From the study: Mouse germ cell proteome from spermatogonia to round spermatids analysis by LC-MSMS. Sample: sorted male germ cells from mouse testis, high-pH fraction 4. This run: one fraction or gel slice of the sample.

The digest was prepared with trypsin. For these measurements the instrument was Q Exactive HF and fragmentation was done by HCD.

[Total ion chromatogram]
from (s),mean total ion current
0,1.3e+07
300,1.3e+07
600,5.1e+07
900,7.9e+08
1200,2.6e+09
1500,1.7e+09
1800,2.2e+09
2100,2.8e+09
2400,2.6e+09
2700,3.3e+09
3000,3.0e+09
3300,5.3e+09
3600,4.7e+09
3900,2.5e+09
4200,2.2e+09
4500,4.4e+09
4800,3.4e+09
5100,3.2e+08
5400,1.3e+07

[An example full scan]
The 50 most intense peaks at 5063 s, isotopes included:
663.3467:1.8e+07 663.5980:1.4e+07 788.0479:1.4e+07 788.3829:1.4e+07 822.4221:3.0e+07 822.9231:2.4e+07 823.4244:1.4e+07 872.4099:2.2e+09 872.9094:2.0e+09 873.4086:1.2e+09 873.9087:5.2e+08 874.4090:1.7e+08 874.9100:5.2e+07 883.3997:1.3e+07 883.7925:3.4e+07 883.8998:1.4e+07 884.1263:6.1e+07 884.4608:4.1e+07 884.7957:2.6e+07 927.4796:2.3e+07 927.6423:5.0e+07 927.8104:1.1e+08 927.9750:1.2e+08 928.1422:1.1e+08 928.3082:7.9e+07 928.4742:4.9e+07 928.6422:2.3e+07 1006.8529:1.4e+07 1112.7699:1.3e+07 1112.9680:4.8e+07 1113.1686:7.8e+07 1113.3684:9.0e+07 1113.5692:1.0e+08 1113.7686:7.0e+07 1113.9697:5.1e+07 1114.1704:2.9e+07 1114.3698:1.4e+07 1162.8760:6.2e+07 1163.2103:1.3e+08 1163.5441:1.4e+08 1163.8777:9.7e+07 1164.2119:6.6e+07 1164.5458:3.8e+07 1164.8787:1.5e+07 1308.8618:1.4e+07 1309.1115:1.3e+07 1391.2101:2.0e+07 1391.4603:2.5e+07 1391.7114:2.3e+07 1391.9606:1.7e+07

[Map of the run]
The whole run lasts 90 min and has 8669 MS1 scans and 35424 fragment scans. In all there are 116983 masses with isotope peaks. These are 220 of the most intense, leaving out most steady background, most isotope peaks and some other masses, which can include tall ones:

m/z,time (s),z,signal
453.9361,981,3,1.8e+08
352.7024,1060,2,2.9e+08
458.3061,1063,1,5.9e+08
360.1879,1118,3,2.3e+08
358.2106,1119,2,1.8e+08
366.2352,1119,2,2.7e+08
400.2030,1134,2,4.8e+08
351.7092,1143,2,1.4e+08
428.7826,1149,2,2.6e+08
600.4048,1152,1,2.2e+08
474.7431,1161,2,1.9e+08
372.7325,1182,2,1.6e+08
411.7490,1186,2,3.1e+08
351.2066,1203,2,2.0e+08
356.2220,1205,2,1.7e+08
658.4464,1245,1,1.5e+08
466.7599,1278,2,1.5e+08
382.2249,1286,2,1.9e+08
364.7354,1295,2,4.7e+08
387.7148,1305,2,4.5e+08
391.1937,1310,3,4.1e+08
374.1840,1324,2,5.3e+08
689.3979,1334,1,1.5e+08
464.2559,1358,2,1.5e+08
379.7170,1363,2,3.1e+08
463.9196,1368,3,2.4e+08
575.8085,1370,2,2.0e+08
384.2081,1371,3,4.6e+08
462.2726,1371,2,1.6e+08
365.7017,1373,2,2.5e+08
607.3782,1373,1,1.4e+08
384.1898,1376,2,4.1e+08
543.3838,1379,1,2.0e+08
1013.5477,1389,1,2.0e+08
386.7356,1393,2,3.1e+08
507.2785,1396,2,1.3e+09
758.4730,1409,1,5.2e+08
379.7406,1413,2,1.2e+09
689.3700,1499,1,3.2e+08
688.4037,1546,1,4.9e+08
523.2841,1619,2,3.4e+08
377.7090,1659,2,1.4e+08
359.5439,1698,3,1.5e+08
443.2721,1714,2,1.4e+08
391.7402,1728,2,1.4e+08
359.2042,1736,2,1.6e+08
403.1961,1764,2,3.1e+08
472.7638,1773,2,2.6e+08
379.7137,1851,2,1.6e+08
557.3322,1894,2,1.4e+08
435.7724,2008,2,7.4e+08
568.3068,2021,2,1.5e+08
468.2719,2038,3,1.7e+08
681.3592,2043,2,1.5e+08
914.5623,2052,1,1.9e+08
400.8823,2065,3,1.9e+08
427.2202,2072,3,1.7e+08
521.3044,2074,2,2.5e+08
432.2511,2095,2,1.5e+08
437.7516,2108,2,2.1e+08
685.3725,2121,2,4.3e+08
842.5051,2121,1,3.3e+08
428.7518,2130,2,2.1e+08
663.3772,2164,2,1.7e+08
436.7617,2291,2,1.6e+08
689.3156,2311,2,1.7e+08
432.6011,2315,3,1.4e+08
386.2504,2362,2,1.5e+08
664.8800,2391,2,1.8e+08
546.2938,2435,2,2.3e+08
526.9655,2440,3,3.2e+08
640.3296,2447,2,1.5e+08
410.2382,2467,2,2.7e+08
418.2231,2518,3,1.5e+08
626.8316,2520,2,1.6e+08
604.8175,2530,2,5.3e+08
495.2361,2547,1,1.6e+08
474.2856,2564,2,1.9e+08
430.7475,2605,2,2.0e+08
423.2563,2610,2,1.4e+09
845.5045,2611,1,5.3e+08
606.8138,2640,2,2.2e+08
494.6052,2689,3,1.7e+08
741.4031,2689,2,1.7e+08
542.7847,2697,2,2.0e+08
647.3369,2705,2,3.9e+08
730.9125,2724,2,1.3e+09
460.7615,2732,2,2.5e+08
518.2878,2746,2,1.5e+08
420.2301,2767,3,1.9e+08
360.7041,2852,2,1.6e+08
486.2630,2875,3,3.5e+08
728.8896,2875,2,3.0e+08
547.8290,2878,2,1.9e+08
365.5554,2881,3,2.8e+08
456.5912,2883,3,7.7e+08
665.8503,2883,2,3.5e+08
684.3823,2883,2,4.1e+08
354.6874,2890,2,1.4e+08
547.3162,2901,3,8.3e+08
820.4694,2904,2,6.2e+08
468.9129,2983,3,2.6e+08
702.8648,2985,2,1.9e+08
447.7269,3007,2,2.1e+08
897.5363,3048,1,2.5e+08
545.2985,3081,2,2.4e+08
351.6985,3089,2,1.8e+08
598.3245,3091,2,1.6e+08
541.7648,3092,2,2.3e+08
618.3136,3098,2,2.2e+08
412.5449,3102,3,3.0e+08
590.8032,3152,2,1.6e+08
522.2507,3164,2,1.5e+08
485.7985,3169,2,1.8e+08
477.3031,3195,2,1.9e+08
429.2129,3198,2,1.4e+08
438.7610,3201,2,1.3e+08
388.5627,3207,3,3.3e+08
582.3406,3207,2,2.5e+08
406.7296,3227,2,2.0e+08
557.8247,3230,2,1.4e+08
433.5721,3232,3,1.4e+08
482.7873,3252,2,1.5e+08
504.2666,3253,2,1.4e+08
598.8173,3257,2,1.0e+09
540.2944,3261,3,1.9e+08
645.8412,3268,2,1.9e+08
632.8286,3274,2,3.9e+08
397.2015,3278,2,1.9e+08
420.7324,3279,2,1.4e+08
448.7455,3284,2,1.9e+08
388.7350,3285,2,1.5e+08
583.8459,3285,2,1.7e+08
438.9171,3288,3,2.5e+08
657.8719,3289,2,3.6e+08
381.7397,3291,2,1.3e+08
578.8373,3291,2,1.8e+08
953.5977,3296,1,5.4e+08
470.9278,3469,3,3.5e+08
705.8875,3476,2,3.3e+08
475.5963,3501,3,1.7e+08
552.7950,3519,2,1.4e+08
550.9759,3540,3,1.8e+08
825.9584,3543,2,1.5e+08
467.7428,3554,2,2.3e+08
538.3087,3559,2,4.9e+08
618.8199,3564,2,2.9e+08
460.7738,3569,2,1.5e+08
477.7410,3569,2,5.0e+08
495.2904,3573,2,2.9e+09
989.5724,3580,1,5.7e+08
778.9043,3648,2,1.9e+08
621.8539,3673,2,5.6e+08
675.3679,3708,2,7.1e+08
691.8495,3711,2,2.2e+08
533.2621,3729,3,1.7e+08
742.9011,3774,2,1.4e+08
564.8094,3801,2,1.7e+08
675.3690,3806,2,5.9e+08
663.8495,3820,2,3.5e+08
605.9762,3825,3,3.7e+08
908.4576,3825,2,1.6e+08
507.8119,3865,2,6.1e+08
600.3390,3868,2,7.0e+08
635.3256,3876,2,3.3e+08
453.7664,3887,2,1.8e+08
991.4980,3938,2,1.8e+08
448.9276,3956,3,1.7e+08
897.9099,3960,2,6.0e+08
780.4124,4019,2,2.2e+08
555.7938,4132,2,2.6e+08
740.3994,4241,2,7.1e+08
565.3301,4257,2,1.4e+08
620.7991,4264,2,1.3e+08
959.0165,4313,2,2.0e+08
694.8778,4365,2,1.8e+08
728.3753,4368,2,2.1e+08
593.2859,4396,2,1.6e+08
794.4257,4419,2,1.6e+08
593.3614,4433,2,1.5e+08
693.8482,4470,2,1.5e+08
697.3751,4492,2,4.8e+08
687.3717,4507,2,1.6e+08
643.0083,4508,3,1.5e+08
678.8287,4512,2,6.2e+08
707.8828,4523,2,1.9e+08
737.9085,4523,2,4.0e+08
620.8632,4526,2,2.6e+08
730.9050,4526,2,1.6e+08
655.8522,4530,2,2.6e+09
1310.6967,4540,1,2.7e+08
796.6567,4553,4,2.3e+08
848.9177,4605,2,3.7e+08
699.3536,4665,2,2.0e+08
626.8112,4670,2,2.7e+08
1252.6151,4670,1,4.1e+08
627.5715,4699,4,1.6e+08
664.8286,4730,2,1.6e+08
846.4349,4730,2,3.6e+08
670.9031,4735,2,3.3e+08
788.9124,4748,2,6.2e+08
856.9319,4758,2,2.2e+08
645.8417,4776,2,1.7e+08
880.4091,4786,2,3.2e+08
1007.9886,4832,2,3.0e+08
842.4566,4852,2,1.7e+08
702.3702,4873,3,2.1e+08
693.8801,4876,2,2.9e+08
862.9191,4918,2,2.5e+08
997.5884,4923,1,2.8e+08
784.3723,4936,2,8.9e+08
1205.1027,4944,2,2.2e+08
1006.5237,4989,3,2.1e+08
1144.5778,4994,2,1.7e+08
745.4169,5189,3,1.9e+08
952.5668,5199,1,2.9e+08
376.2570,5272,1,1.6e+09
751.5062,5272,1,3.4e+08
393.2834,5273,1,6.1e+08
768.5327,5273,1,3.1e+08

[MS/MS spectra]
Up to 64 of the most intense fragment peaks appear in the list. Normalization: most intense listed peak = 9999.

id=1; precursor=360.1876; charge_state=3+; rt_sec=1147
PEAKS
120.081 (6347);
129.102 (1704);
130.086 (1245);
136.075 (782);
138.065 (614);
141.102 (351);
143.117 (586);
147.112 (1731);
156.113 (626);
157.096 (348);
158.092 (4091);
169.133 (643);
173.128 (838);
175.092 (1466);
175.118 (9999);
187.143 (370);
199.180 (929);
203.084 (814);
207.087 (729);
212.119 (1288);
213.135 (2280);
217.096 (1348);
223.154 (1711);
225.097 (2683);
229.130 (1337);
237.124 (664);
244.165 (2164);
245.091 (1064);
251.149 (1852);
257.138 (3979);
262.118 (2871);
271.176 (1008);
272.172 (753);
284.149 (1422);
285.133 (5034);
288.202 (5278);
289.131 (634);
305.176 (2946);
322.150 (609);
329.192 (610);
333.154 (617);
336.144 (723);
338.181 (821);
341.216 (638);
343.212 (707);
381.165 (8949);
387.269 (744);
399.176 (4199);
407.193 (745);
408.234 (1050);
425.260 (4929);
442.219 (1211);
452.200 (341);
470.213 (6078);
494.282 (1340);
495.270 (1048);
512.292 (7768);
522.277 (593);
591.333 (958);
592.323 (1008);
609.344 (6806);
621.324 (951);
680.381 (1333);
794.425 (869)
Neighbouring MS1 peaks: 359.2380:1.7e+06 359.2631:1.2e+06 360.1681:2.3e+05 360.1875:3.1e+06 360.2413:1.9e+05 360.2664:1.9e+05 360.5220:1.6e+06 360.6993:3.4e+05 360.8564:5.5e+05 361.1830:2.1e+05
What each peak is:
- 175.12: y1
- 288.20: y2
- 425.26: y3
- 213.14: y3^2+
- 512.29: y4
- 609.34: y5
- 305.18: y5^2+
- 680.38: y6
- 794.43: y7
- 285.13: b2
- 399.18: b3
- 470.21: b4
- 158.09: y1-NH3
- 271.18: y2-NH3
- 408.23: y3-NH3
- 494.28: y4-H2O
- 495.27: y4-NH3
- 591.33: y5-H2O
- 592.32: y5-NH3
- 381.17: b3-H2O
- 452.20: b4-H2O
- 257.14: a2
- 442.22: a4
- 207.09: int(SH-H2O)
- 223.15: int(HI-CO)
- 225.10: int(SH)
- 251.15: int(HI)
- 262.12: int(FN)
- 322.15: int(PSH)
- 333.15: int(FNA)
- 338.18: int(SHI)
- 120.08: imm. F
Peptide call: HFNAPSHIR
Chance of being right: 0.99

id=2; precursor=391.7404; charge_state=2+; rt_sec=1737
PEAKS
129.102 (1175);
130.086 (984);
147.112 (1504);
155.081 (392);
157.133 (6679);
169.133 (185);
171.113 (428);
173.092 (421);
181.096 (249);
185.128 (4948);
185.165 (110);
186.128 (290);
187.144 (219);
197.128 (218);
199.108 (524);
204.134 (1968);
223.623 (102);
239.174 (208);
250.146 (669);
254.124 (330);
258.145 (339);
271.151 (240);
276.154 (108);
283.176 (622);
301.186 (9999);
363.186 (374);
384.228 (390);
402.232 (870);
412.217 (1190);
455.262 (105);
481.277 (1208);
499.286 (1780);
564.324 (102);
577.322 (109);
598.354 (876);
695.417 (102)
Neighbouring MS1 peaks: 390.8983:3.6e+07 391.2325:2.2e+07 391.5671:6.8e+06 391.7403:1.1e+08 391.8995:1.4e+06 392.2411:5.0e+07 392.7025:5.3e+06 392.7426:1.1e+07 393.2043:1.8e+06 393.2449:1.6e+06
What each peak is:
- 147.11: y1
- 204.13: y2
- 301.19: y3
- 402.23: y4
- 499.29: y5
- 250.15: y5^2+
- 598.35: y6
- 185.13: b2
- 129.10: y1-H2O
- 130.09: y1-NH3
- 283.18: y3-H2O
- 481.28: y5-H2O
- 157.13: a2
- 155.08: int(PG)
- 169.13: int(VP-CO)
- 171.11: int(PT-CO)
- 181.10: int(PT-H2O)
- 197.13: int(VP)
- 199.11: int(PT)
Peptide call: ALVPTPGK
Chance of being right: 0.99

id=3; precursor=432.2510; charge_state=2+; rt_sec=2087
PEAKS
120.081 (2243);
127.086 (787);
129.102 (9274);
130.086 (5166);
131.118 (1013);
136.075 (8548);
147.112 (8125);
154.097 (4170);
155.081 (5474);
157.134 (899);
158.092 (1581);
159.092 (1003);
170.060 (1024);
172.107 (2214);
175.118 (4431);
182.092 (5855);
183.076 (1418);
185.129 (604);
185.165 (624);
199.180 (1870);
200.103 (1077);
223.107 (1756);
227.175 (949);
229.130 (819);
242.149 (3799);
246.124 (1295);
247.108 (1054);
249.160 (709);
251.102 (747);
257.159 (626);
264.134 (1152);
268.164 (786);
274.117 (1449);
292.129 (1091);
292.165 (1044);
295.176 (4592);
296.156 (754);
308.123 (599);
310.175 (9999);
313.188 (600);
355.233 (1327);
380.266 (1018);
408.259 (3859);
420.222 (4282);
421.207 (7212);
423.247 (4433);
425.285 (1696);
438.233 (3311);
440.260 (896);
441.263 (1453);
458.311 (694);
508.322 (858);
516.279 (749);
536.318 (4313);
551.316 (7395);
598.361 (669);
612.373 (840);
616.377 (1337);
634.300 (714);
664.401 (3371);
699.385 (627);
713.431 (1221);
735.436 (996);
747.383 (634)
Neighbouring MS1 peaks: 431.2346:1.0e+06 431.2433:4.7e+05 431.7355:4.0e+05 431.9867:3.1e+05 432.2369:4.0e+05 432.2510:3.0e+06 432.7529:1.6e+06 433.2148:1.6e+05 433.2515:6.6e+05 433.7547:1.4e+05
What each peak is:
- 147.11: y1
- 310.18: y2
- 438.23: y3
- 551.32: y4
- 664.40: y5
- 735.44: y6
- 200.10: b2
- 313.19: b3
- 129.10: y1-H2O
- 130.09: y1-NH3
- 292.17: y2-H2O
- 420.22: y3-H2O
- 421.21: y3-NH3
- 182.09: b2-H2O
- 183.08: b2-NH3
- 295.18: b3-H2O
- 296.16: b3-NH3
- 408.26: b4-H2O
- 536.32: b5-H2O
- 699.39: b6-H2O
- 172.11: a2
- 423.25: precursor-H2O^2+
- 157.13: int(AL-CO)
- 185.13: int(AL)
- 199.18: int(LL-CO)
- 227.18: int(LL)
- 242.15: int(LQ)
- 264.13: int(QY-CO)
- 292.13: int(QY)
- 355.23: int(LLQ)
- 136.08: imm. Y
Peptide call: QALLQYK
Chance of being right: 0.99

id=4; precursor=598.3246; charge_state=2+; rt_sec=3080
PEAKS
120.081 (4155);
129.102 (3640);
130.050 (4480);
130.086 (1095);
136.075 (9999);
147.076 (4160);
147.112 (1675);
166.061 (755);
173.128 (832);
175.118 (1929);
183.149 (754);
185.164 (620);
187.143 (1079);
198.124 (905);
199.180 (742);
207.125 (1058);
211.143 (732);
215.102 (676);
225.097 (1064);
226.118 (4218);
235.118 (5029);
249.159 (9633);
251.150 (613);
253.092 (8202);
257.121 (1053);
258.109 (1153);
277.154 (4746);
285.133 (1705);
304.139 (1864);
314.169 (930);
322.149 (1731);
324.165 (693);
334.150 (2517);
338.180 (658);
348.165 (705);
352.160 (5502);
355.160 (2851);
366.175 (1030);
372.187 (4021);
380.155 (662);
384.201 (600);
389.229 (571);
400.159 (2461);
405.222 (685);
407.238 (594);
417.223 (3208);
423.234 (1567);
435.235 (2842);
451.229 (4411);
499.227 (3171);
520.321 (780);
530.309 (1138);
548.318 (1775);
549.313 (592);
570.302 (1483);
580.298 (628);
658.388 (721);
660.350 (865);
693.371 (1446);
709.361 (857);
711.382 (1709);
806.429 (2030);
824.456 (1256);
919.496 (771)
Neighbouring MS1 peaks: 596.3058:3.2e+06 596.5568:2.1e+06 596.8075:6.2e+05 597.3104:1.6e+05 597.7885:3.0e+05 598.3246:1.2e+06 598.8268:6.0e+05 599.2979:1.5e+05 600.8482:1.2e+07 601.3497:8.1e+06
What each peak is:
- 147.08: y1
- 372.19: y3
- 709.36: y6
- 919.50: y8
- 277.15: b2
- 711.38: b6
- 824.46: b7
- 130.05: y1-NH3
- 258.11: y2-NH3
- 355.16: y3-NH3
- 693.37: b6-H2O
- 249.16: a2
- 304.14: int(PHS-H2O)
- 322.15: int(PHS)
- 338.18: int(HSL)
- 435.24: int(LPHS)
- 136.08: imm. Y
Peptide call: IYLPHSLPQQ
Chance of being right: 0.99

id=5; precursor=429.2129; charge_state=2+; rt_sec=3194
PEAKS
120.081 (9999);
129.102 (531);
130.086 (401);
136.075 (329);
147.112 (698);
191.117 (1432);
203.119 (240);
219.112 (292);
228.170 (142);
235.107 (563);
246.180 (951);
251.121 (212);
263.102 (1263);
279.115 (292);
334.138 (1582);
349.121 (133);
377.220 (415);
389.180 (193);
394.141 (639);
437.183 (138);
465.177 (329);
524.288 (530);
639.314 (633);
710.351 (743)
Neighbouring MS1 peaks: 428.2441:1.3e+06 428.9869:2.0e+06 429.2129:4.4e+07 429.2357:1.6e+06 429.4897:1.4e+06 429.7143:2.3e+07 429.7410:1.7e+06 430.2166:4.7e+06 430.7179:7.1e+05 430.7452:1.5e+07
What each peak is:
- 147.11: y1
- 246.18: y2
- 377.22: y3
- 524.29: y4
- 639.31: y5
- 710.35: y6
- 219.11: b2
- 334.14: b3
- 129.10: y1-H2O
- 130.09: y1-NH3
- 228.17: y2-H2O
- 191.12: a2
- 235.11: int(DF-CO)
- 251.12: int(FM-CO)
- 263.10: int(DF)
- 279.12: int(FM)
- 394.14: int(DFM)
- 465.18: int(ADFM)
- 120.08: imm. F
Peptide call: FADFMVK
Chance of being right: 0.99

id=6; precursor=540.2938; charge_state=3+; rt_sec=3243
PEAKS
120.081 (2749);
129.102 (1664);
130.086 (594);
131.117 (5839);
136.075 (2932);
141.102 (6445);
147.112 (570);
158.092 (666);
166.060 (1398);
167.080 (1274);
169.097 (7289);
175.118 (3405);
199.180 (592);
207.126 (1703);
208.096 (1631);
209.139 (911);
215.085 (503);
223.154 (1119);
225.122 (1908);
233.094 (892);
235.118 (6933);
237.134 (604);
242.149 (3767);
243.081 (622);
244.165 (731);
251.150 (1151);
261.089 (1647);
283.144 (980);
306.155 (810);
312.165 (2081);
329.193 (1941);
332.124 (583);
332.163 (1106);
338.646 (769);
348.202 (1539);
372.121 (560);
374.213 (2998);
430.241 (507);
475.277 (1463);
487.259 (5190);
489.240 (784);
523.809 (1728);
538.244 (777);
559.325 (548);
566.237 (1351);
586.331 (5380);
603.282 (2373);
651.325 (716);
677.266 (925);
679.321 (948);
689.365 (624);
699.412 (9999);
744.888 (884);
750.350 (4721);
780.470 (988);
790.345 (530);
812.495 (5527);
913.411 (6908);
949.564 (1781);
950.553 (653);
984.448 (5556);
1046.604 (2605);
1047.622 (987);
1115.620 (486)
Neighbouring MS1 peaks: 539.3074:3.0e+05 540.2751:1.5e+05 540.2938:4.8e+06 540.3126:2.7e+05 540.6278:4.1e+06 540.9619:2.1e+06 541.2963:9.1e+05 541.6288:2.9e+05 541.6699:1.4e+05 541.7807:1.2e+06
What each peak is:
- 175.12: y1
- 329.19: y3
- 430.24: y4
- 487.26: y5
- 586.33: y6
- 699.41: y7
- 812.50: y8
- 949.56: y9
- 475.28: y9^2+
- 1046.60: y10
- 523.81: y10^2+
- 559.33: y11^2+
- 689.37: y13^2+
- 242.15: b2
- 158.09: y1-NH3
- 312.17: y3-NH3
- 744.89: y14-NH3^2+
- 225.12: b2-NH3
- 790.35: b7-NH3
- 306.16: int(APH)
- 332.12: int(MEA)
- 348.20: int(PHI)
Peptide call: LQMEAPHIIVGTPGR
Chance of being right: 0.99

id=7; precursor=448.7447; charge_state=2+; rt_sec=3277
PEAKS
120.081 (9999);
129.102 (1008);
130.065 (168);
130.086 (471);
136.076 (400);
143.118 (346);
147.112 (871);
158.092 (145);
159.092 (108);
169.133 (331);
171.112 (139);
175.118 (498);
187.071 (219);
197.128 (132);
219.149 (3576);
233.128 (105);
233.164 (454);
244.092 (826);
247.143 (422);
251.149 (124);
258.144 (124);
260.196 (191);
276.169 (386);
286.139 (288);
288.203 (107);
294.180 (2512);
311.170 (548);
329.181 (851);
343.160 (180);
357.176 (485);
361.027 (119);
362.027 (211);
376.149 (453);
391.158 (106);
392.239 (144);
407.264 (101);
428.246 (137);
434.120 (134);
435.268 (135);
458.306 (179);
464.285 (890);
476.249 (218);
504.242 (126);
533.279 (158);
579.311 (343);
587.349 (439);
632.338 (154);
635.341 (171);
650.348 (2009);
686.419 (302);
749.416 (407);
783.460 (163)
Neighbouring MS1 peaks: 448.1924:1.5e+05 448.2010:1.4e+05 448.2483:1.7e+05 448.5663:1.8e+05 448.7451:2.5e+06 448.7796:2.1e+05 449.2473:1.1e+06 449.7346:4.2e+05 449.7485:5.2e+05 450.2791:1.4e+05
What each peak is:
- 147.11: y1
- 294.18: y2
- 407.26: y3
- 464.29: y4
- 579.31: y5
- 650.35: y6
- 749.42: y7
- 247.14: b2
- 129.10: y1-H2O
- 130.09: y1-NH3
- 276.17: y2-H2O
- 632.34: y6-H2O
- 219.15: a2
- 143.12: int(VA-CO)
- 171.11: int(VA)
- 187.07: int(AD)
- 244.09: int(ADG)
- 286.14: int(VAD)
- 343.16: int(VADG)
- 357.18: int(ADGI)
- 120.08: imm. F
Peptide call: FVADGIFK
Chance of being right: 0.99

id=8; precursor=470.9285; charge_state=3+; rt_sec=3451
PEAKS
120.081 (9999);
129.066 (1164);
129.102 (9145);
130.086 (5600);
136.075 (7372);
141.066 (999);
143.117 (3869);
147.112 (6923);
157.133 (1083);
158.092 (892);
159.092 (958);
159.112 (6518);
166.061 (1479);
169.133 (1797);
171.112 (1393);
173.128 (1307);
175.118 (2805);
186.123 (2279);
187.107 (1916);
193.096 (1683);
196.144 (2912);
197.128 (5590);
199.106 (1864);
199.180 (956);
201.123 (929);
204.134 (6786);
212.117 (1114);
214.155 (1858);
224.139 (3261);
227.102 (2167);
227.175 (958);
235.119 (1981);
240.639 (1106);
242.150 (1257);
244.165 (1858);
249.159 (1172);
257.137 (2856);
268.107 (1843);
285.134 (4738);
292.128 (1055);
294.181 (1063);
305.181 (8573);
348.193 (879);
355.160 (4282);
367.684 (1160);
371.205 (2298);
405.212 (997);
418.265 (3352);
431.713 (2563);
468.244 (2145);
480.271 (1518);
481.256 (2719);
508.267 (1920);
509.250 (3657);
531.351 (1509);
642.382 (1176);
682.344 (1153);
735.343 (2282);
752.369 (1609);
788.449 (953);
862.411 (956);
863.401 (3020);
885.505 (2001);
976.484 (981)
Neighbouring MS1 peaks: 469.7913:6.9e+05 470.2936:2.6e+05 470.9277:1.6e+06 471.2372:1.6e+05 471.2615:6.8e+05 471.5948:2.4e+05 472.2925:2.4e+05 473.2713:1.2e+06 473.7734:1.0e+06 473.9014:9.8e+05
What each peak is:
- 147.11: y1
- 204.13: y2
- 305.18: y3
- 418.27: y4
- 531.35: y5
- 788.45: y7
- 885.51: y8
- 242.15: b2
- 752.37: b6
- 129.10: y1-H2O
- 130.09: y1-NH3
- 186.12: y2-H2O
- 187.11: y2-NH3
- 201.12: y4-NH3^2+
- 642.38: y6-NH3
- 224.14: b2-H2O
- 371.21: b3-H2O
- 508.27: b4-H2O
- 509.25: b4-NH3
- 735.34: b6-NH3
- 367.68: b6-H2O^2+
- 862.41: b7-H2O
- 863.40: b7-NH3
- 431.71: b7-H2O^2+
- 976.48: b8-NH3
- 214.16: a2
- 199.11: int(PE-CO)
- 199.18: int(LI-CO)
- 227.10: int(PE)
- 227.18: int(LI)
- 235.12: int(HP)
- 257.14: int(FH-CO)
- 285.13: int(FH)
- 355.16: int(PEQ)
- 468.24: int(PEQL)
- 120.08: imm. F
Peptide call: QLFHPEQLITGK
Chance of being right: 0.99

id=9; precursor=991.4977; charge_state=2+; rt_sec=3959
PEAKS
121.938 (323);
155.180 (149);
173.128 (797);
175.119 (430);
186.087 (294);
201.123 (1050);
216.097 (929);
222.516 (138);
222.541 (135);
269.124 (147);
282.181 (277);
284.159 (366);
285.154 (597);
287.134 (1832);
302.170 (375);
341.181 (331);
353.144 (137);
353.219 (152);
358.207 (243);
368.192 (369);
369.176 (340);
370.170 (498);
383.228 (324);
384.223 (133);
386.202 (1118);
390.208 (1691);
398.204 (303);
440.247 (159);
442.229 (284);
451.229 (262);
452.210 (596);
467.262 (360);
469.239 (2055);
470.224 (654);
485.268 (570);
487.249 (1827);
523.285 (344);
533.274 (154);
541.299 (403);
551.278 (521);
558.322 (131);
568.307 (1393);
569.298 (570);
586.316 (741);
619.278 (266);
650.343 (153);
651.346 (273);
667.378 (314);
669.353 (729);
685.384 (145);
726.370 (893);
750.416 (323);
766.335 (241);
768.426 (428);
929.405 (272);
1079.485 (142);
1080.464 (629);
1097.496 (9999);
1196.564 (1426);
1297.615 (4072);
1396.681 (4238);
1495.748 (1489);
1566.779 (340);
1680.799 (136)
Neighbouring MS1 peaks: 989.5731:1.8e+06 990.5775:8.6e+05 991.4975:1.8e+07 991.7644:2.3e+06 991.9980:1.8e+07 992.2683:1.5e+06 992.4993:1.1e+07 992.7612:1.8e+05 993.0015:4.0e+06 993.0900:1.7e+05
What each peak is:
- 175.12: y1
- 390.21: y3
- 619.28: y5
- 929.41: y7
- 1097.50: y9
- 1196.56: y10
- 1297.62: y11
- 1396.68: y12
- 1495.75: y13
- 1566.78: y14
- 201.12: b2
- 302.17: b3
- 487.25: b5
- 586.32: b6
- 685.38: b7
- 1079.49: y9-H2O
- 1080.46: y9-NH3
- 284.16: b3-H2O
- 398.20: b4-H2O
- 469.24: b5-H2O
- 470.22: b5-NH3
- 568.31: b6-H2O
- 667.38: b7-H2O
- 768.43: b8-H2O
- 173.13: a2
- 558.32: a6
- 186.09: int(NA)
- 216.10: int(TN)
- 269.12: int(TNA-H2O)
- 285.15: int(NAV)
- 287.13: int(TNA)
- 384.22: int(NAVV)
- 386.20: int(VTNA)
Peptide call: TVTNAVVTVPAYFNDSQR
Chance of being right: 0.99

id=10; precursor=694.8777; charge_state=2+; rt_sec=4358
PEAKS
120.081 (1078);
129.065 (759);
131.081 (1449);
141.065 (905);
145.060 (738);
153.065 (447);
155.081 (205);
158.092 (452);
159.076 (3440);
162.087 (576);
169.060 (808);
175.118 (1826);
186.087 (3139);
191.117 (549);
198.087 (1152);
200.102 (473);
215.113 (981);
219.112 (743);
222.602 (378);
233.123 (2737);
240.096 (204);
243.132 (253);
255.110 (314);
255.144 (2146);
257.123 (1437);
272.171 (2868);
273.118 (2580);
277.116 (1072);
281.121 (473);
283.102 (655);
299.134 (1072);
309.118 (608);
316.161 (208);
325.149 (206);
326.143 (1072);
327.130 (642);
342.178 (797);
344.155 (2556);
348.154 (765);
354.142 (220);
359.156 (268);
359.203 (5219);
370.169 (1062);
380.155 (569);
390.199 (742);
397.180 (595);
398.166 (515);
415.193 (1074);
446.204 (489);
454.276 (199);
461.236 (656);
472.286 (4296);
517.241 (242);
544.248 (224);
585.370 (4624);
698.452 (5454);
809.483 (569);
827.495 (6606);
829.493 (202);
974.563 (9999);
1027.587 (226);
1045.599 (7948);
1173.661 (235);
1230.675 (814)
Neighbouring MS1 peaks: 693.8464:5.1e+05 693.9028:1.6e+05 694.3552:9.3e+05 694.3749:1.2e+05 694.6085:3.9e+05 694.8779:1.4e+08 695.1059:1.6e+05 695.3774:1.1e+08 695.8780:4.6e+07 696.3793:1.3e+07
What each peak is:
- 175.12: y1
- 272.17: y2
- 359.20: y3
- 472.29: y4
- 585.37: y5
- 698.45: y6
- 827.50: y7
- 974.56: y8
- 1045.60: y9
- 1173.66: y10
- 1230.68: y11
- 159.08: b2
- 344.16: b4
- 415.19: b5
- 158.09: y1-NH3
- 255.14: y2-NH3
- 342.18: y3-NH3
- 454.28: y4-H2O
- 809.48: y7-H2O
- 1027.59: y9-H2O
- 141.07: b2-H2O
- 198.09: b3-H2O
- 326.14: b4-H2O
- 327.13: b4-NH3
- 397.18: b5-H2O
- 398.17: b5-NH3
- 544.25: b6-H2O
- 131.08: a2
- 316.16: a4
- 145.06: int(SG)
- 186.09: int(GQ)
- 191.12: int(AF-CO)
- 200.10: int(QA)
- 219.11: int(AF)
- 243.13: int(EL)
- 255.11: int(SGQ-H2O)
- 257.12: int(GQA)
- 273.12: int(SGQ)
- 277.12: int(FE)
- 348.15: int(AFE)
- 390.20: int(FEL)
- 461.24: int(AFEL)
- 120.08: imm. F
Peptide call: ASGQAFELILSPR
Chance of being right: 0.99

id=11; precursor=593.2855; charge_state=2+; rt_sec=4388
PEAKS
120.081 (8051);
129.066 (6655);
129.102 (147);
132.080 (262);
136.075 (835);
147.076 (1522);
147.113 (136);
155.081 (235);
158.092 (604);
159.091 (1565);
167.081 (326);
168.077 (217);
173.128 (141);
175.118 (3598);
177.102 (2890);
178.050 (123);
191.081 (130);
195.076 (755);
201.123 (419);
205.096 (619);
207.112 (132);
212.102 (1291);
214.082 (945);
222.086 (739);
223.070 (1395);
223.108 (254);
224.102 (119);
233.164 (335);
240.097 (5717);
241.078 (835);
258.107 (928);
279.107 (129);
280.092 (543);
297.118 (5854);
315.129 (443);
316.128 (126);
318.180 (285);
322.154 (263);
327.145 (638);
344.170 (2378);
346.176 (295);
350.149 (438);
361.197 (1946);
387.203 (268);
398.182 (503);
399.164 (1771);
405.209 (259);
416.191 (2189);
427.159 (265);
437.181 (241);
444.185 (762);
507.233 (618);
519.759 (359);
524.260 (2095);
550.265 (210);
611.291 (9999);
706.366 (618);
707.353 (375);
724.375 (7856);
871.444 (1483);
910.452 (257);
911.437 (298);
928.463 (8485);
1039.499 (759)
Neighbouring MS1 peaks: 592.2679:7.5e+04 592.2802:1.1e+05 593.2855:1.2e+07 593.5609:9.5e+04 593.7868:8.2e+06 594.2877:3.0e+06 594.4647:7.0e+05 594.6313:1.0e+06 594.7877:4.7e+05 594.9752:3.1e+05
What each peak is:
- 175.12: y1
- 361.20: y2
- 524.26: y3
- 611.29: y4
- 724.38: y5
- 871.44: y6
- 928.46: y7
- 258.11: b2
- 315.13: b3
- 158.09: y1-NH3
- 344.17: y2-NH3
- 507.23: y3-NH3
- 706.37: y5-H2O
- 707.35: y5-NH3
- 910.45: y7-H2O
- 911.44: y7-NH3
- 1039.50: y8-NH3
- 519.76: y8-H2O^2+
- 240.10: b2-H2O
- 241.08: b2-NH3
- 297.12: b3-H2O
- 444.19: b4-H2O
- 173.13: int(LS-CO)
- 177.10: int(GF-CO)
- 201.12: int(LS)
- 205.10: int(GF)
- 318.18: int(GFL)
- 322.15: int(YW-CO)
- 350.15: int(YW)
- 405.21: int(GFLS)
- 437.18: int(SYW)
- 550.27: int(LSYW)
- 120.08: imm. F
- 136.08: imm. Y
- 159.09: imm. W
Peptide call: EQGFLSYWR
Chance of being right: 0.99

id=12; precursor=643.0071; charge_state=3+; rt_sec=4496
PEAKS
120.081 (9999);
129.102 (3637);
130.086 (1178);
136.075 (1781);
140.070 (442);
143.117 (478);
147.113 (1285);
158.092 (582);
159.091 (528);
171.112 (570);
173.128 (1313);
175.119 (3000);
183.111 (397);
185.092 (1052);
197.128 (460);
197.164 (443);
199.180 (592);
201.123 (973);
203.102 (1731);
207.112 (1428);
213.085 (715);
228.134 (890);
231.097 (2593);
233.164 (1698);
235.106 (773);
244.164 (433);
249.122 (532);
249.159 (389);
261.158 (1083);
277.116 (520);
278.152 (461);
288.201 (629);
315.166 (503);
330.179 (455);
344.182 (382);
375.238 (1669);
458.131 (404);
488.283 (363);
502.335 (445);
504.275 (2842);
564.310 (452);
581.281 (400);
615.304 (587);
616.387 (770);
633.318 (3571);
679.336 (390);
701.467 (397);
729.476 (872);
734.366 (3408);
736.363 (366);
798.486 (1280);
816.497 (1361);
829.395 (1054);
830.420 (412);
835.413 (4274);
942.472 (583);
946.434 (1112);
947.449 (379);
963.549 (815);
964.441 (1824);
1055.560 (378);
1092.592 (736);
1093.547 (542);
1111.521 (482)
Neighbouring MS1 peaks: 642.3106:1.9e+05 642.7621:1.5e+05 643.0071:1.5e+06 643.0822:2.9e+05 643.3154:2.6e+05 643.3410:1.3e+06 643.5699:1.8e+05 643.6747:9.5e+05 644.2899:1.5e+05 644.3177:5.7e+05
What each peak is:
- 175.12: y1
- 288.20: y2
- 375.24: y3
- 504.28: y4
- 633.32: y5
- 734.37: y6
- 835.41: y7
- 964.44: y8
- 1111.52: y9
- 502.34: b4
- 616.39: b6
- 729.48: b7
- 816.50: b8
- 963.55: b9
- 1092.59: b10
- 158.09: y1-NH3
- 615.30: y5-H2O
- 946.43: y8-H2O
- 947.45: y8-NH3
- 798.49: b8-H2O
- 701.47: a7
- 143.12: int(IG-CO)
- 171.11: int(IG)
- 173.13: int(LS-CO)
- 183.11: int(LS-H2O)
- 185.09: int(TT-H2O)
- 201.12: int(LS)
- 203.10: int(TT)
- 207.11: int(SF-CO)
- 213.09: int(ET-H2O)
- 228.13: int(IGG)
- 231.10: int(ET)
- 233.16: int(LF-CO)
- 235.11: int(SF)
- 249.12: int(FE-CO)
- 261.16: int(LF)
- 277.12: int(FE)
- 315.17: int(GGLS)
- 120.08: imm. F
Peptide call: KLFIGGLSFETTEESLR
Chance of being right: 0.99

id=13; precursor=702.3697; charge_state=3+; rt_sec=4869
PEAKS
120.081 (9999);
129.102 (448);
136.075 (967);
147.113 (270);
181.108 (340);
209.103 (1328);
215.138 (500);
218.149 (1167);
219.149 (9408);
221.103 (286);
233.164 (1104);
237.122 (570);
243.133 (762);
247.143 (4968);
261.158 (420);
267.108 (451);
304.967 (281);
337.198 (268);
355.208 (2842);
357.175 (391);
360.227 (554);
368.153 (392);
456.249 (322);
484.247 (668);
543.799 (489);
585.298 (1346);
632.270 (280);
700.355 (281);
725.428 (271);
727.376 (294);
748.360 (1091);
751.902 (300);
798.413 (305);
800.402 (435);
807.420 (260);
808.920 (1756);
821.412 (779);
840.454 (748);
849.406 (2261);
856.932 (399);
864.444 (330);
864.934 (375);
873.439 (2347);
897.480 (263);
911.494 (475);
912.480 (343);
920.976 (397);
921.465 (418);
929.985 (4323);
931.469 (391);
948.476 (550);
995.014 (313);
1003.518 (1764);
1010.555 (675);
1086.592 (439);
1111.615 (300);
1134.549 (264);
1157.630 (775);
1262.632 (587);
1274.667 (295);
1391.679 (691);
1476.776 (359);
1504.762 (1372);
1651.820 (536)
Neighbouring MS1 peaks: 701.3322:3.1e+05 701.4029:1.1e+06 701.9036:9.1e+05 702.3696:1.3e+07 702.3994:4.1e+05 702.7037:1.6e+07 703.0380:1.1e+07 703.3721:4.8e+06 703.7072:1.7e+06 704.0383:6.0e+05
What each peak is:
- 147.11: y1
- 218.15: y2
- 355.21: y3
- 484.25: y4
- 585.30: y5
- 748.36: y6
- 849.41: y7
- 948.48: y8
- 1134.55: y10
- 751.90: y13^2+
- 808.92: y14^2+
- 873.44: y15^2+
- 929.99: y16^2+
- 1003.52: y17^2+
- 247.14: b2
- 360.23: b3
- 1086.59: b9
- 543.80: b9^2+
- 1157.63: b10
- 129.10: y1-H2O
- 337.20: y3-H2O
- 800.40: y14-NH3^2+
- 864.44: y15-H2O^2+
- 864.93: y15-NH3^2+
- 920.98: y16-H2O^2+
- 921.47: y16-NH3^2+
- 219.15: a2
- 181.11: int(HA-CO)
- 209.10: int(HA)
- 215.14: int(LE-CO)
- 233.16: int(FL-CO)
- 243.13: int(LE)
- 261.16: int(FL)
- 267.11: int(EH)
- 357.18: int(LEN)
- 368.15: int(TEH)
- 120.08: imm. F
- 136.08: imm. Y
Peptide call: VFLENVIRDAVTYTEHAK
Chance of being right: 0.99

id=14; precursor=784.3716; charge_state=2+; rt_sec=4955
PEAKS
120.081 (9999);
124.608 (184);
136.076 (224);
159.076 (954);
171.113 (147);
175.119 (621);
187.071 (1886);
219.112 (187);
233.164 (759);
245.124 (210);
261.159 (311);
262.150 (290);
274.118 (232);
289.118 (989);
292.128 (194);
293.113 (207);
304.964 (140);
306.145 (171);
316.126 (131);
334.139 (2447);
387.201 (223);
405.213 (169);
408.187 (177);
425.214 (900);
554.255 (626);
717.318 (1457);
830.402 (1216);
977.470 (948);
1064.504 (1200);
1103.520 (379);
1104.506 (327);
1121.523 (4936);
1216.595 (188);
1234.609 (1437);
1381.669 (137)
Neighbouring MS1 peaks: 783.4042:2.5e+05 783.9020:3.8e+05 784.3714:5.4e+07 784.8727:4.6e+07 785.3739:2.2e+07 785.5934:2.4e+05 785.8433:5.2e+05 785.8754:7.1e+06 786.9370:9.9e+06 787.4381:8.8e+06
What each peak is:
- 175.12: y1
- 262.15: y2
- 425.21: y3
- 554.26: y4
- 717.32: y5
- 830.40: y6
- 977.47: y7
- 1064.50: y8
- 1121.52: y9
- 1234.61: y10
- 1381.67: y11
- 187.07: b2
- 334.14: b3
- 245.12: y2-NH3
- 408.19: y3-NH3
- 1103.52: y9-H2O
- 1104.51: y9-NH3
- 1216.60: y10-H2O
- 316.13: b3-H2O
- 159.08: a2
- 306.15: a3
- 171.11: int(LG)
- 219.11: int(AF)
- 233.16: int(FL-CO)
- 261.16: int(FL)
- 274.12: int(GSF-H2O)
- 292.13: int(GSF)
- 293.11: int(YE)
- 405.21: int(FLGS)
- 120.08: imm. F
- 136.08: imm. Y
Peptide call: DAFLGSFLYEYSR
Chance of being right: 0.99

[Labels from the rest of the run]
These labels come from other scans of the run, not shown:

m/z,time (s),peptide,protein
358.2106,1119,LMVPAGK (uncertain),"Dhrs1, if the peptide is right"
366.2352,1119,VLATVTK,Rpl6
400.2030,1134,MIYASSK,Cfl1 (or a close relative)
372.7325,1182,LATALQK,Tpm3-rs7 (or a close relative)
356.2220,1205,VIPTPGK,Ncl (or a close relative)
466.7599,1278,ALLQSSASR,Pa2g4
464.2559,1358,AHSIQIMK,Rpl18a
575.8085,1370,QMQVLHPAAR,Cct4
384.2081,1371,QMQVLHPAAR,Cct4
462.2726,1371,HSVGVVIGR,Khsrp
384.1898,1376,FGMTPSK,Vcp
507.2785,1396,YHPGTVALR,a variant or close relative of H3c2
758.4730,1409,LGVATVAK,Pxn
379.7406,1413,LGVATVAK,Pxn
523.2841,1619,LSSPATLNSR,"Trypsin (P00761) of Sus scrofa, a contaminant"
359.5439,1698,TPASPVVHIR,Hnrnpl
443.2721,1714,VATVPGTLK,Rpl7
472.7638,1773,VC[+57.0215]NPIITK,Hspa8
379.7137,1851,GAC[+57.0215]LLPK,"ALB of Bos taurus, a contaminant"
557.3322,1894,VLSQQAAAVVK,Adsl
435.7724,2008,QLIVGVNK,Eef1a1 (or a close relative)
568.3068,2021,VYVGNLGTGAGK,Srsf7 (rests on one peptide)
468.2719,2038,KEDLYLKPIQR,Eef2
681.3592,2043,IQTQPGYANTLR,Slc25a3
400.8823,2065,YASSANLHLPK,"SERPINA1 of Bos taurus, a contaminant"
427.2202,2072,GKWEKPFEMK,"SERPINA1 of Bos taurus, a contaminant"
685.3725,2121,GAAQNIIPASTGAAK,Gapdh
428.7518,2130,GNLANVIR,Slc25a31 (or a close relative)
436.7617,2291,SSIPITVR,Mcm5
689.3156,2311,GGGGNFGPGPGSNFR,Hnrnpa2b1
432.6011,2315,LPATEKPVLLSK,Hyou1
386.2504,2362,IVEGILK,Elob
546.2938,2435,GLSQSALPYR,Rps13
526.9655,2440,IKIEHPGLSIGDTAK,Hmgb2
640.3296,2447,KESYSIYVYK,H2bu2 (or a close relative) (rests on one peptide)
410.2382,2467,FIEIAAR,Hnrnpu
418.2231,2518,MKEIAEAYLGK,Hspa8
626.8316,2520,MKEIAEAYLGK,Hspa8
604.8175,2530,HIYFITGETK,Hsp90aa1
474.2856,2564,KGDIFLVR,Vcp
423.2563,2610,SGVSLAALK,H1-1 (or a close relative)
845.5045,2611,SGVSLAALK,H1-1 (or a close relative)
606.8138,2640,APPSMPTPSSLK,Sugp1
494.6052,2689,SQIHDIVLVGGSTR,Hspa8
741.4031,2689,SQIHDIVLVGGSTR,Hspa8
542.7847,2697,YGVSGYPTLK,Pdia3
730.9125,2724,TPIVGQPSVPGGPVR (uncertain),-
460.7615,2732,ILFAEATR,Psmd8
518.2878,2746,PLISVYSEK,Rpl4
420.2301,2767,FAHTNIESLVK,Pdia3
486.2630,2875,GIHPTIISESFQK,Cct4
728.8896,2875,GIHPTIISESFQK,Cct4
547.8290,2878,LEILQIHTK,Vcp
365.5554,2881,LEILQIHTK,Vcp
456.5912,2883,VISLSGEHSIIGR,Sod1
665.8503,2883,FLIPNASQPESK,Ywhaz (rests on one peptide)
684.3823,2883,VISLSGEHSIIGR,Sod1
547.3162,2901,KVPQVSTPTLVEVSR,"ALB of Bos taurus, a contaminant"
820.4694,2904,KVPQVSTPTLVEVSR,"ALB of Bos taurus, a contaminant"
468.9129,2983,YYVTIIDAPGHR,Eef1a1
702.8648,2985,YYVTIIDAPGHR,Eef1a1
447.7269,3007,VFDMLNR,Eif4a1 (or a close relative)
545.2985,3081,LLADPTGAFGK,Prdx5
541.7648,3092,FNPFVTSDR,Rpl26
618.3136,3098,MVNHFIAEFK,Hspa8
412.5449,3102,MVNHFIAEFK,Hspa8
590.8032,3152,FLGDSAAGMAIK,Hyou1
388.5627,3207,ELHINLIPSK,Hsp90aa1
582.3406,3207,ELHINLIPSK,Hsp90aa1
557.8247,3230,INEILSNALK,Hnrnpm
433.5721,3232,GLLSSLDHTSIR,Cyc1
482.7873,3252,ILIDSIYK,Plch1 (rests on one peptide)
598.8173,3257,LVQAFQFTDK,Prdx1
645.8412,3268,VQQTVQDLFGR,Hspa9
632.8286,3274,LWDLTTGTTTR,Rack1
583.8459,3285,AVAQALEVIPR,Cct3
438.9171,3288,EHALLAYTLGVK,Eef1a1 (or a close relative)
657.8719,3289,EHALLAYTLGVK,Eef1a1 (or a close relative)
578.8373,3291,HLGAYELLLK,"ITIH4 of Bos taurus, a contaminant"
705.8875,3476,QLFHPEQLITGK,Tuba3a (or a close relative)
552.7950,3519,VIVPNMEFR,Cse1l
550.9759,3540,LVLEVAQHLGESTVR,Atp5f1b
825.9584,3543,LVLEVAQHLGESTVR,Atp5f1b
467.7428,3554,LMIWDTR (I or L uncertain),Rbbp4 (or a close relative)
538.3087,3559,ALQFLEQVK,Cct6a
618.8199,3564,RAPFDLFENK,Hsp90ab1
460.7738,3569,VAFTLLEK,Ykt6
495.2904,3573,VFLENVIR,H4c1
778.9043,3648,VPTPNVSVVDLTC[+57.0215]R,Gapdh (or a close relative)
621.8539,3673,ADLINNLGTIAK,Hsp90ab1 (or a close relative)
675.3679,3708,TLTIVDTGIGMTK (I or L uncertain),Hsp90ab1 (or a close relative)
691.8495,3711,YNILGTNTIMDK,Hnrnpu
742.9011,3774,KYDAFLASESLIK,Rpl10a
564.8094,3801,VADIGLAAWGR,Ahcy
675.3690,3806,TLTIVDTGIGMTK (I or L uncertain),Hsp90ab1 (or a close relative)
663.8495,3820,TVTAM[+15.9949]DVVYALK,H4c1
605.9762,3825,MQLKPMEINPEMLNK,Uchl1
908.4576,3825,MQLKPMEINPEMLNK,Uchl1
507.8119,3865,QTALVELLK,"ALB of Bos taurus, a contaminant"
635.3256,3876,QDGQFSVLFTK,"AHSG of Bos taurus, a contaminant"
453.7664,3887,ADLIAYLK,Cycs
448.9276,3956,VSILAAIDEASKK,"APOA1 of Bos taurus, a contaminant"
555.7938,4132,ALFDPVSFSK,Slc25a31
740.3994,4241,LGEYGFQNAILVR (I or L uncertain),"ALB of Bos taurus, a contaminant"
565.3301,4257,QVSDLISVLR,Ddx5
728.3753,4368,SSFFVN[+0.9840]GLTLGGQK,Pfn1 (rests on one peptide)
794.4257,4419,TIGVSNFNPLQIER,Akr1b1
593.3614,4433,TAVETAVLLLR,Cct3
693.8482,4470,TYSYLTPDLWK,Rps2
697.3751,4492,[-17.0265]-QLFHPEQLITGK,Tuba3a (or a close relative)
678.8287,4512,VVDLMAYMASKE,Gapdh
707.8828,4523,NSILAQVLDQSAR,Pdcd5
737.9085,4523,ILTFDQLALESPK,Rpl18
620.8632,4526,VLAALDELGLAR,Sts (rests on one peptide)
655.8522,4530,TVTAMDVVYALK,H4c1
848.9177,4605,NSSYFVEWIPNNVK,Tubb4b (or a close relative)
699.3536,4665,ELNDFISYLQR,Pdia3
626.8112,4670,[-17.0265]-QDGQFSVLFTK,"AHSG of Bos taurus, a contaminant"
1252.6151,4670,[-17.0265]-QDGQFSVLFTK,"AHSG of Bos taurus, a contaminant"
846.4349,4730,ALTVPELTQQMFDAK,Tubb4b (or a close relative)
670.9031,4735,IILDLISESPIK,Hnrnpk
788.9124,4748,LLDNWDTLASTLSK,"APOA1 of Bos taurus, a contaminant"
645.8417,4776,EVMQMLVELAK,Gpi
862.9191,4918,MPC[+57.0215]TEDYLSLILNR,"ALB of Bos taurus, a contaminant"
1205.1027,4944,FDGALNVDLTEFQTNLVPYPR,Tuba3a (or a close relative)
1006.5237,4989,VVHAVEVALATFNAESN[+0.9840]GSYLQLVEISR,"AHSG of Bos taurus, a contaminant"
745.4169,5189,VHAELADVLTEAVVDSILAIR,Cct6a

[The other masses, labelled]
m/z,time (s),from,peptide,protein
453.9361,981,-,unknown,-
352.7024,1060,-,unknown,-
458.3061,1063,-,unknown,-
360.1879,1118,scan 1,HFNAPSHIR,Rpl26
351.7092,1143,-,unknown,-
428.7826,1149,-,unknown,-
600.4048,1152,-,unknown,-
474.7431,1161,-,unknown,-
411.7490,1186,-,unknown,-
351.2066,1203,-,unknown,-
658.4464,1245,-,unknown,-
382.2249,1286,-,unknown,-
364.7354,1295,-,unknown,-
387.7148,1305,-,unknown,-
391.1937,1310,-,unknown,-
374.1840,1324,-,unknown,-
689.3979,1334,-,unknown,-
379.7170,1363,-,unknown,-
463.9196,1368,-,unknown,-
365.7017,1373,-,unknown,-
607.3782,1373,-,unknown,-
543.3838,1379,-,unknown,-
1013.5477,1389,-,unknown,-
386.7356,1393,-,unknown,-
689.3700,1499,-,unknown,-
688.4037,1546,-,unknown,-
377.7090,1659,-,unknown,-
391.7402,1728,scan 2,ALVPTPGK,Ncl
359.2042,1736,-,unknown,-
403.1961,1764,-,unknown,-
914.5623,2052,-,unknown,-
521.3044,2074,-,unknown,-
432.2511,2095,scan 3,QALLQYK,Fkbp4
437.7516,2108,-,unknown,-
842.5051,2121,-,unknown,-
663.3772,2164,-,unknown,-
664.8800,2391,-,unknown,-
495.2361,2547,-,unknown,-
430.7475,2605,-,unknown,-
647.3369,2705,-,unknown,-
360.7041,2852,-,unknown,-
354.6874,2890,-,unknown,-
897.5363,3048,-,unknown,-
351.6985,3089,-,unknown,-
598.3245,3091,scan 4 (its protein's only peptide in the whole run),IYLPHSLPQQ,Mtatp8 (rests on one peptide)
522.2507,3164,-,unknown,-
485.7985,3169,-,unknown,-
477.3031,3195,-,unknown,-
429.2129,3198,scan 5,FADFMVK,Gars1
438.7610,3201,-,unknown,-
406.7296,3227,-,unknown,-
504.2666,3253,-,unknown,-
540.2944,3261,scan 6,LQMEAPHIIVGTPGR,Eif4a1
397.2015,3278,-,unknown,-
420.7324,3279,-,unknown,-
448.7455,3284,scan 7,FVADGIFK,Rps3
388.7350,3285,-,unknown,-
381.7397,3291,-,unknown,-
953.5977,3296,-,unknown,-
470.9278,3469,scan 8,QLFHPEQLITGK,Tuba3a (or a close relative)
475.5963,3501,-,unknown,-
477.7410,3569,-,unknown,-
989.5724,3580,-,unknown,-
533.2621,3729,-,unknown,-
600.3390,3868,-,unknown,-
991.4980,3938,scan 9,TVTNAVVTVPAYFNDSQR,Hspa8
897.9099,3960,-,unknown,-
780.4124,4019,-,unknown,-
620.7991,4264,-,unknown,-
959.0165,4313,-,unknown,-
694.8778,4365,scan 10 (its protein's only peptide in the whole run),ASGQAFELILSPR,Stmn1 (rests on one peptide)
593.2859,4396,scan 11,EQGFLSYWR,Slc25a31
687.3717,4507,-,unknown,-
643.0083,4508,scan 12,KLFIGGLSFETTEESLR,Hnrnpa2b1
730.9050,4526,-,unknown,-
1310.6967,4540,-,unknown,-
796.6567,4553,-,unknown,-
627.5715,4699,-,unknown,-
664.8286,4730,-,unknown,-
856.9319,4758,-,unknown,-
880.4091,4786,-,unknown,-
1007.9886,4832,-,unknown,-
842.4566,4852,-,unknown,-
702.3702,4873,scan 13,VFLENVIRDAVTYTEHAK,H4c1
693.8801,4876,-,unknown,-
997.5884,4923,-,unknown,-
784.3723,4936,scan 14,DAFLGSFLYEYSR,"ALB of Bos taurus, a contaminant"
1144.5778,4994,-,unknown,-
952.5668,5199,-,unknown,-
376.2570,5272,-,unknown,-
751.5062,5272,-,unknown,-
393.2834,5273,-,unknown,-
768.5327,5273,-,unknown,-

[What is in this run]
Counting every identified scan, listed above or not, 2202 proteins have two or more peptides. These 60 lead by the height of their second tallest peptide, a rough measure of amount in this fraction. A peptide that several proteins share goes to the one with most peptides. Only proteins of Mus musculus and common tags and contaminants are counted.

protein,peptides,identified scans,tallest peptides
"Histone H4 (H4c1, P62806)",13,90,2.9e+09 2.6e+09 2.1e+08
"Histone H2B type 1-C/E/G (H2bc4, Q6ZWY9) (or a close relative)",9,54,3.4e+09 2.2e+09 4.4e+07
"Albumin (ALB, P02769, Bos taurus), a common contaminant",29,77,8.9e+08 8.3e+08 7.1e+08
"Elongation factor 1-alpha 1 (Eef1a1, P10126)",18,89,9.9e+08 7.4e+08 3.6e+08
"Heat shock protein HSP 90-beta (Hsp90ab1, P11499)",20,48,7.1e+08 5.6e+08 2.9e+08
"Tubulin alpha-3 chain (Tuba3a, P05214)",19,51,6.6e+08 4.8e+08 3.0e+08
"Glyceraldehyde-3-phosphate dehydrogenase (Gapdh, P16858)",18,51,6.2e+08 4.3e+08 3.1e+08
"Tubulin beta-4B chain (Tubb4b, P68372)",16,31,3.7e+08 3.6e+08 2.5e+07
"Trypsin (P00761, Sus scrofa), a common contaminant",5,48,1.6e+09 3.4e+08 6.5e+06
"Heat shock protein HSP 90-alpha (Hsp90aa1, P07901)",18,36,5.3e+08 3.3e+08 6.3e+07
"Heat shock cognate 71 kDa protein (Hspa8, P63017)",23,64,4.1e+08 3.0e+08 2.6e+08
"T-complex protein 1 subunit delta (Cct4, P80315)",11,22,4.6e+08 3.0e+08 1.1e+08
"Transitional endoplasmic reticulum ATPase (Vcp, Q01853)",8,12,4.1e+08 2.8e+08 1.9e+08
"Large ribosomal subunit protein uL24 (Rpl26, P61255)",3,7,2.3e+08 2.3e+08 1.1e+07
"Heterogeneous nuclear ribonucleoprotein U (Hnrnpu, Q8VEK3)",6,13,2.7e+08 2.2e+08 1.7e+07
"Alpha-2-HS-glycoprotein (AHSG, P12763, Bos taurus), a common contaminant",12,28,3.3e+08 2.1e+08 7.6e+07
"ADP/ATP translocase 4 (Slc25a31, Q3V132)",5,8,2.6e+08 2.1e+08 1.6e+08
"Protein disulfide-isomerase A3 (Pdia3, P27773)",12,18,2.0e+08 2.0e+08 1.9e+08
"Actin, cytoplasmic 2 (Actg1, P63260) (or a close relative)",14,45,6.4e+08 1.9e+08 7.9e+07
"Eukaryotic initiation factor 4A-I (Eif4a1, P60843)",10,20,2.1e+08 1.9e+08 8.2e+07
"T-complex protein 1 subunit zeta (Cct6a, P80317)",8,15,4.9e+08 1.9e+08 1.2e+08
"ATP synthase F(1) complex catalytic subunit beta, mitochondrial (Atp5f1b, P56480)",7,13,3.7e+08 1.8e+08 1.2e+07
"Alpha-1-antiproteinase (SERPINA1, P34955, Bos taurus), a common contaminant",9,22,1.9e+08 1.7e+08 6.9e+06
"Apolipoprotein A-I (APOA1, P15497, Bos taurus), a common contaminant",7,18,6.2e+08 1.7e+08 8.1e+07
"Peroxiredoxin-1 (Prdx1, P35700)",5,17,1.0e+09 1.6e+08 1.6e+08
"DNA replication licensing factor MCM5 (Mcm5, P49718)",11,13,1.8e+08 1.6e+08 6.3e+07
"T-complex protein 1 subunit gamma (Cct3, P80318)",10,21,1.7e+08 1.5e+08 1.0e+08
"Heterogeneous nuclear ribonucleoproteins A2/B1 (Hnrnpa2b1, O88569)",11,20,1.7e+08 1.5e+08 3.5e+07
"Hypoxia up-regulated protein 1 (Hyou1, Q9JKR6)",9,15,1.6e+08 1.4e+08 4.1e+07
"Histone-binding protein RBBP4 (Rbbp4, Q60972)",7,10,2.3e+08 1.4e+08 4.9e+07
"Nucleolin (Ncl, P09405)",7,10,1.7e+08 1.4e+08 3.1e+07
"Small ribosomal subunit protein uS15 (Rps13, P62301)",4,5,2.3e+08 1.4e+08 1.1e+06
"Small ribosomal subunit protein uS5 (Rps2, P25444)",7,11,1.5e+08 1.3e+08 7.3e+07
"Large ribosomal subunit protein eL6 (Rpl6, P47911)",3,4,2.7e+08 1.3e+08 9.9e+05
"T-complex protein 1 subunit eta (Cct7, P80313)",14,30,2.5e+08 1.2e+08 7.5e+07
"Endoplasmic reticulum chaperone BiP (Hspa5, P20029)",11,26,2.1e+08 1.2e+08 1.1e+08
"Elongation factor 2 (Eef2, P58252)",10,15,1.7e+08 1.2e+08 3.1e+07
"Large ribosomal subunit protein uL4 (Rpl4, Q9D8E6)",7,12,1.5e+08 1.2e+08 8.3e+06
"DNA replication licensing factor MCM3 (Mcm3, P25206)",8,11,1.3e+08 1.2e+08 8.8e+07
"Aldo-keto reductase family 1 member B1 (Akr1b1, P45376)",6,9,1.6e+08 1.2e+08 6.8e+07
"Large ribosomal subunit protein eL18 (Rpl18, P35980)",4,8,4.0e+08 1.2e+08 8.0e+07
"Peptidyl-prolyl cis-trans isomerase FKBP4 (Fkbp4, P30416)",9,17,1.5e+08 1.1e+08 1.7e+07
"Cofilin-1 (Cfl1, P18760)",6,15,4.8e+08 1.0e+08 6.4e+07
"Cytochrome c1, heme protein, mitochondrial (Cyc1, Q9D0M3)",5,9,1.4e+08 1.0e+08 5.0e+06
"Proliferation-associated protein 2G4 (Pa2g4, P50580)",3,4,1.5e+08 1.0e+08 2.0e+07
"Large ribosomal subunit protein uL30 (Rpl7, P14148)",6,9,1.4e+08 9.9e+07 1.1e+07
"Heterogeneous nuclear ribonucleoproteins C1/C2 (Hnrnpc, Q9Z204)",4,5,1.2e+08 9.7e+07 5.9e+05
"Peroxiredoxin-5, mitochondrial (Prdx5, P99029)",5,6,2.4e+08 9.4e+07 7.3e+06
"Heterogeneous nuclear ribonucleoprotein L (Hnrnpl, Q8R081)",8,13,1.5e+08 9.1e+07 1.7e+07
"Heterogeneous nuclear ribonucleoprotein M (Hnrnpm, Q9D0E1)",8,14,1.4e+08 8.5e+07 3.6e+07
"Elongation factor Tu, mitochondrial (Tufm, Q8BFR5)",6,12,9.6e+07 8.5e+07 6.7e+07
"Valine--tRNA ligase (Vars1, Q9Z1Q9)",10,18,9.1e+07 8.4e+07 8.3e+07
"Glycine--tRNA ligase (Gars1, Q9CZD3)",7,10,1.4e+08 8.4e+07 3.0e+07
"Ubiquitin-like modifier-activating enzyme 1 (Uba1, Q02053)",11,21,2.5e+08 8.0e+07 4.7e+07
"Phosphoglucomutase-1 (Pgm1, Q9D0F9)",7,9,8.7e+07 8.0e+07 8.8e+06
"Clathrin heavy chain 1 (Cltc, Q68FD5)",24,36,1.1e+08 7.8e+07 6.0e+07
"Histone H2B type 1-A (H2bc1, P70696)",6,19,1.7e+08 7.8e+07 4.8e+07
"Cullin-associated NEDD8-dissociated protein 1 (Cand1, Q6ZQ38)",8,9,8.9e+07 7.8e+07 6.1e+07
"Adenosylhomocysteinase (Ahcy, P50247)",5,8,1.7e+08 7.5e+07 1.6e+07
"Leucine-rich PPR motif-containing protein, mitochondrial (Lrpprc, Q6PB66)",14,16,1.2e+08 7.0e+07 6.3e+07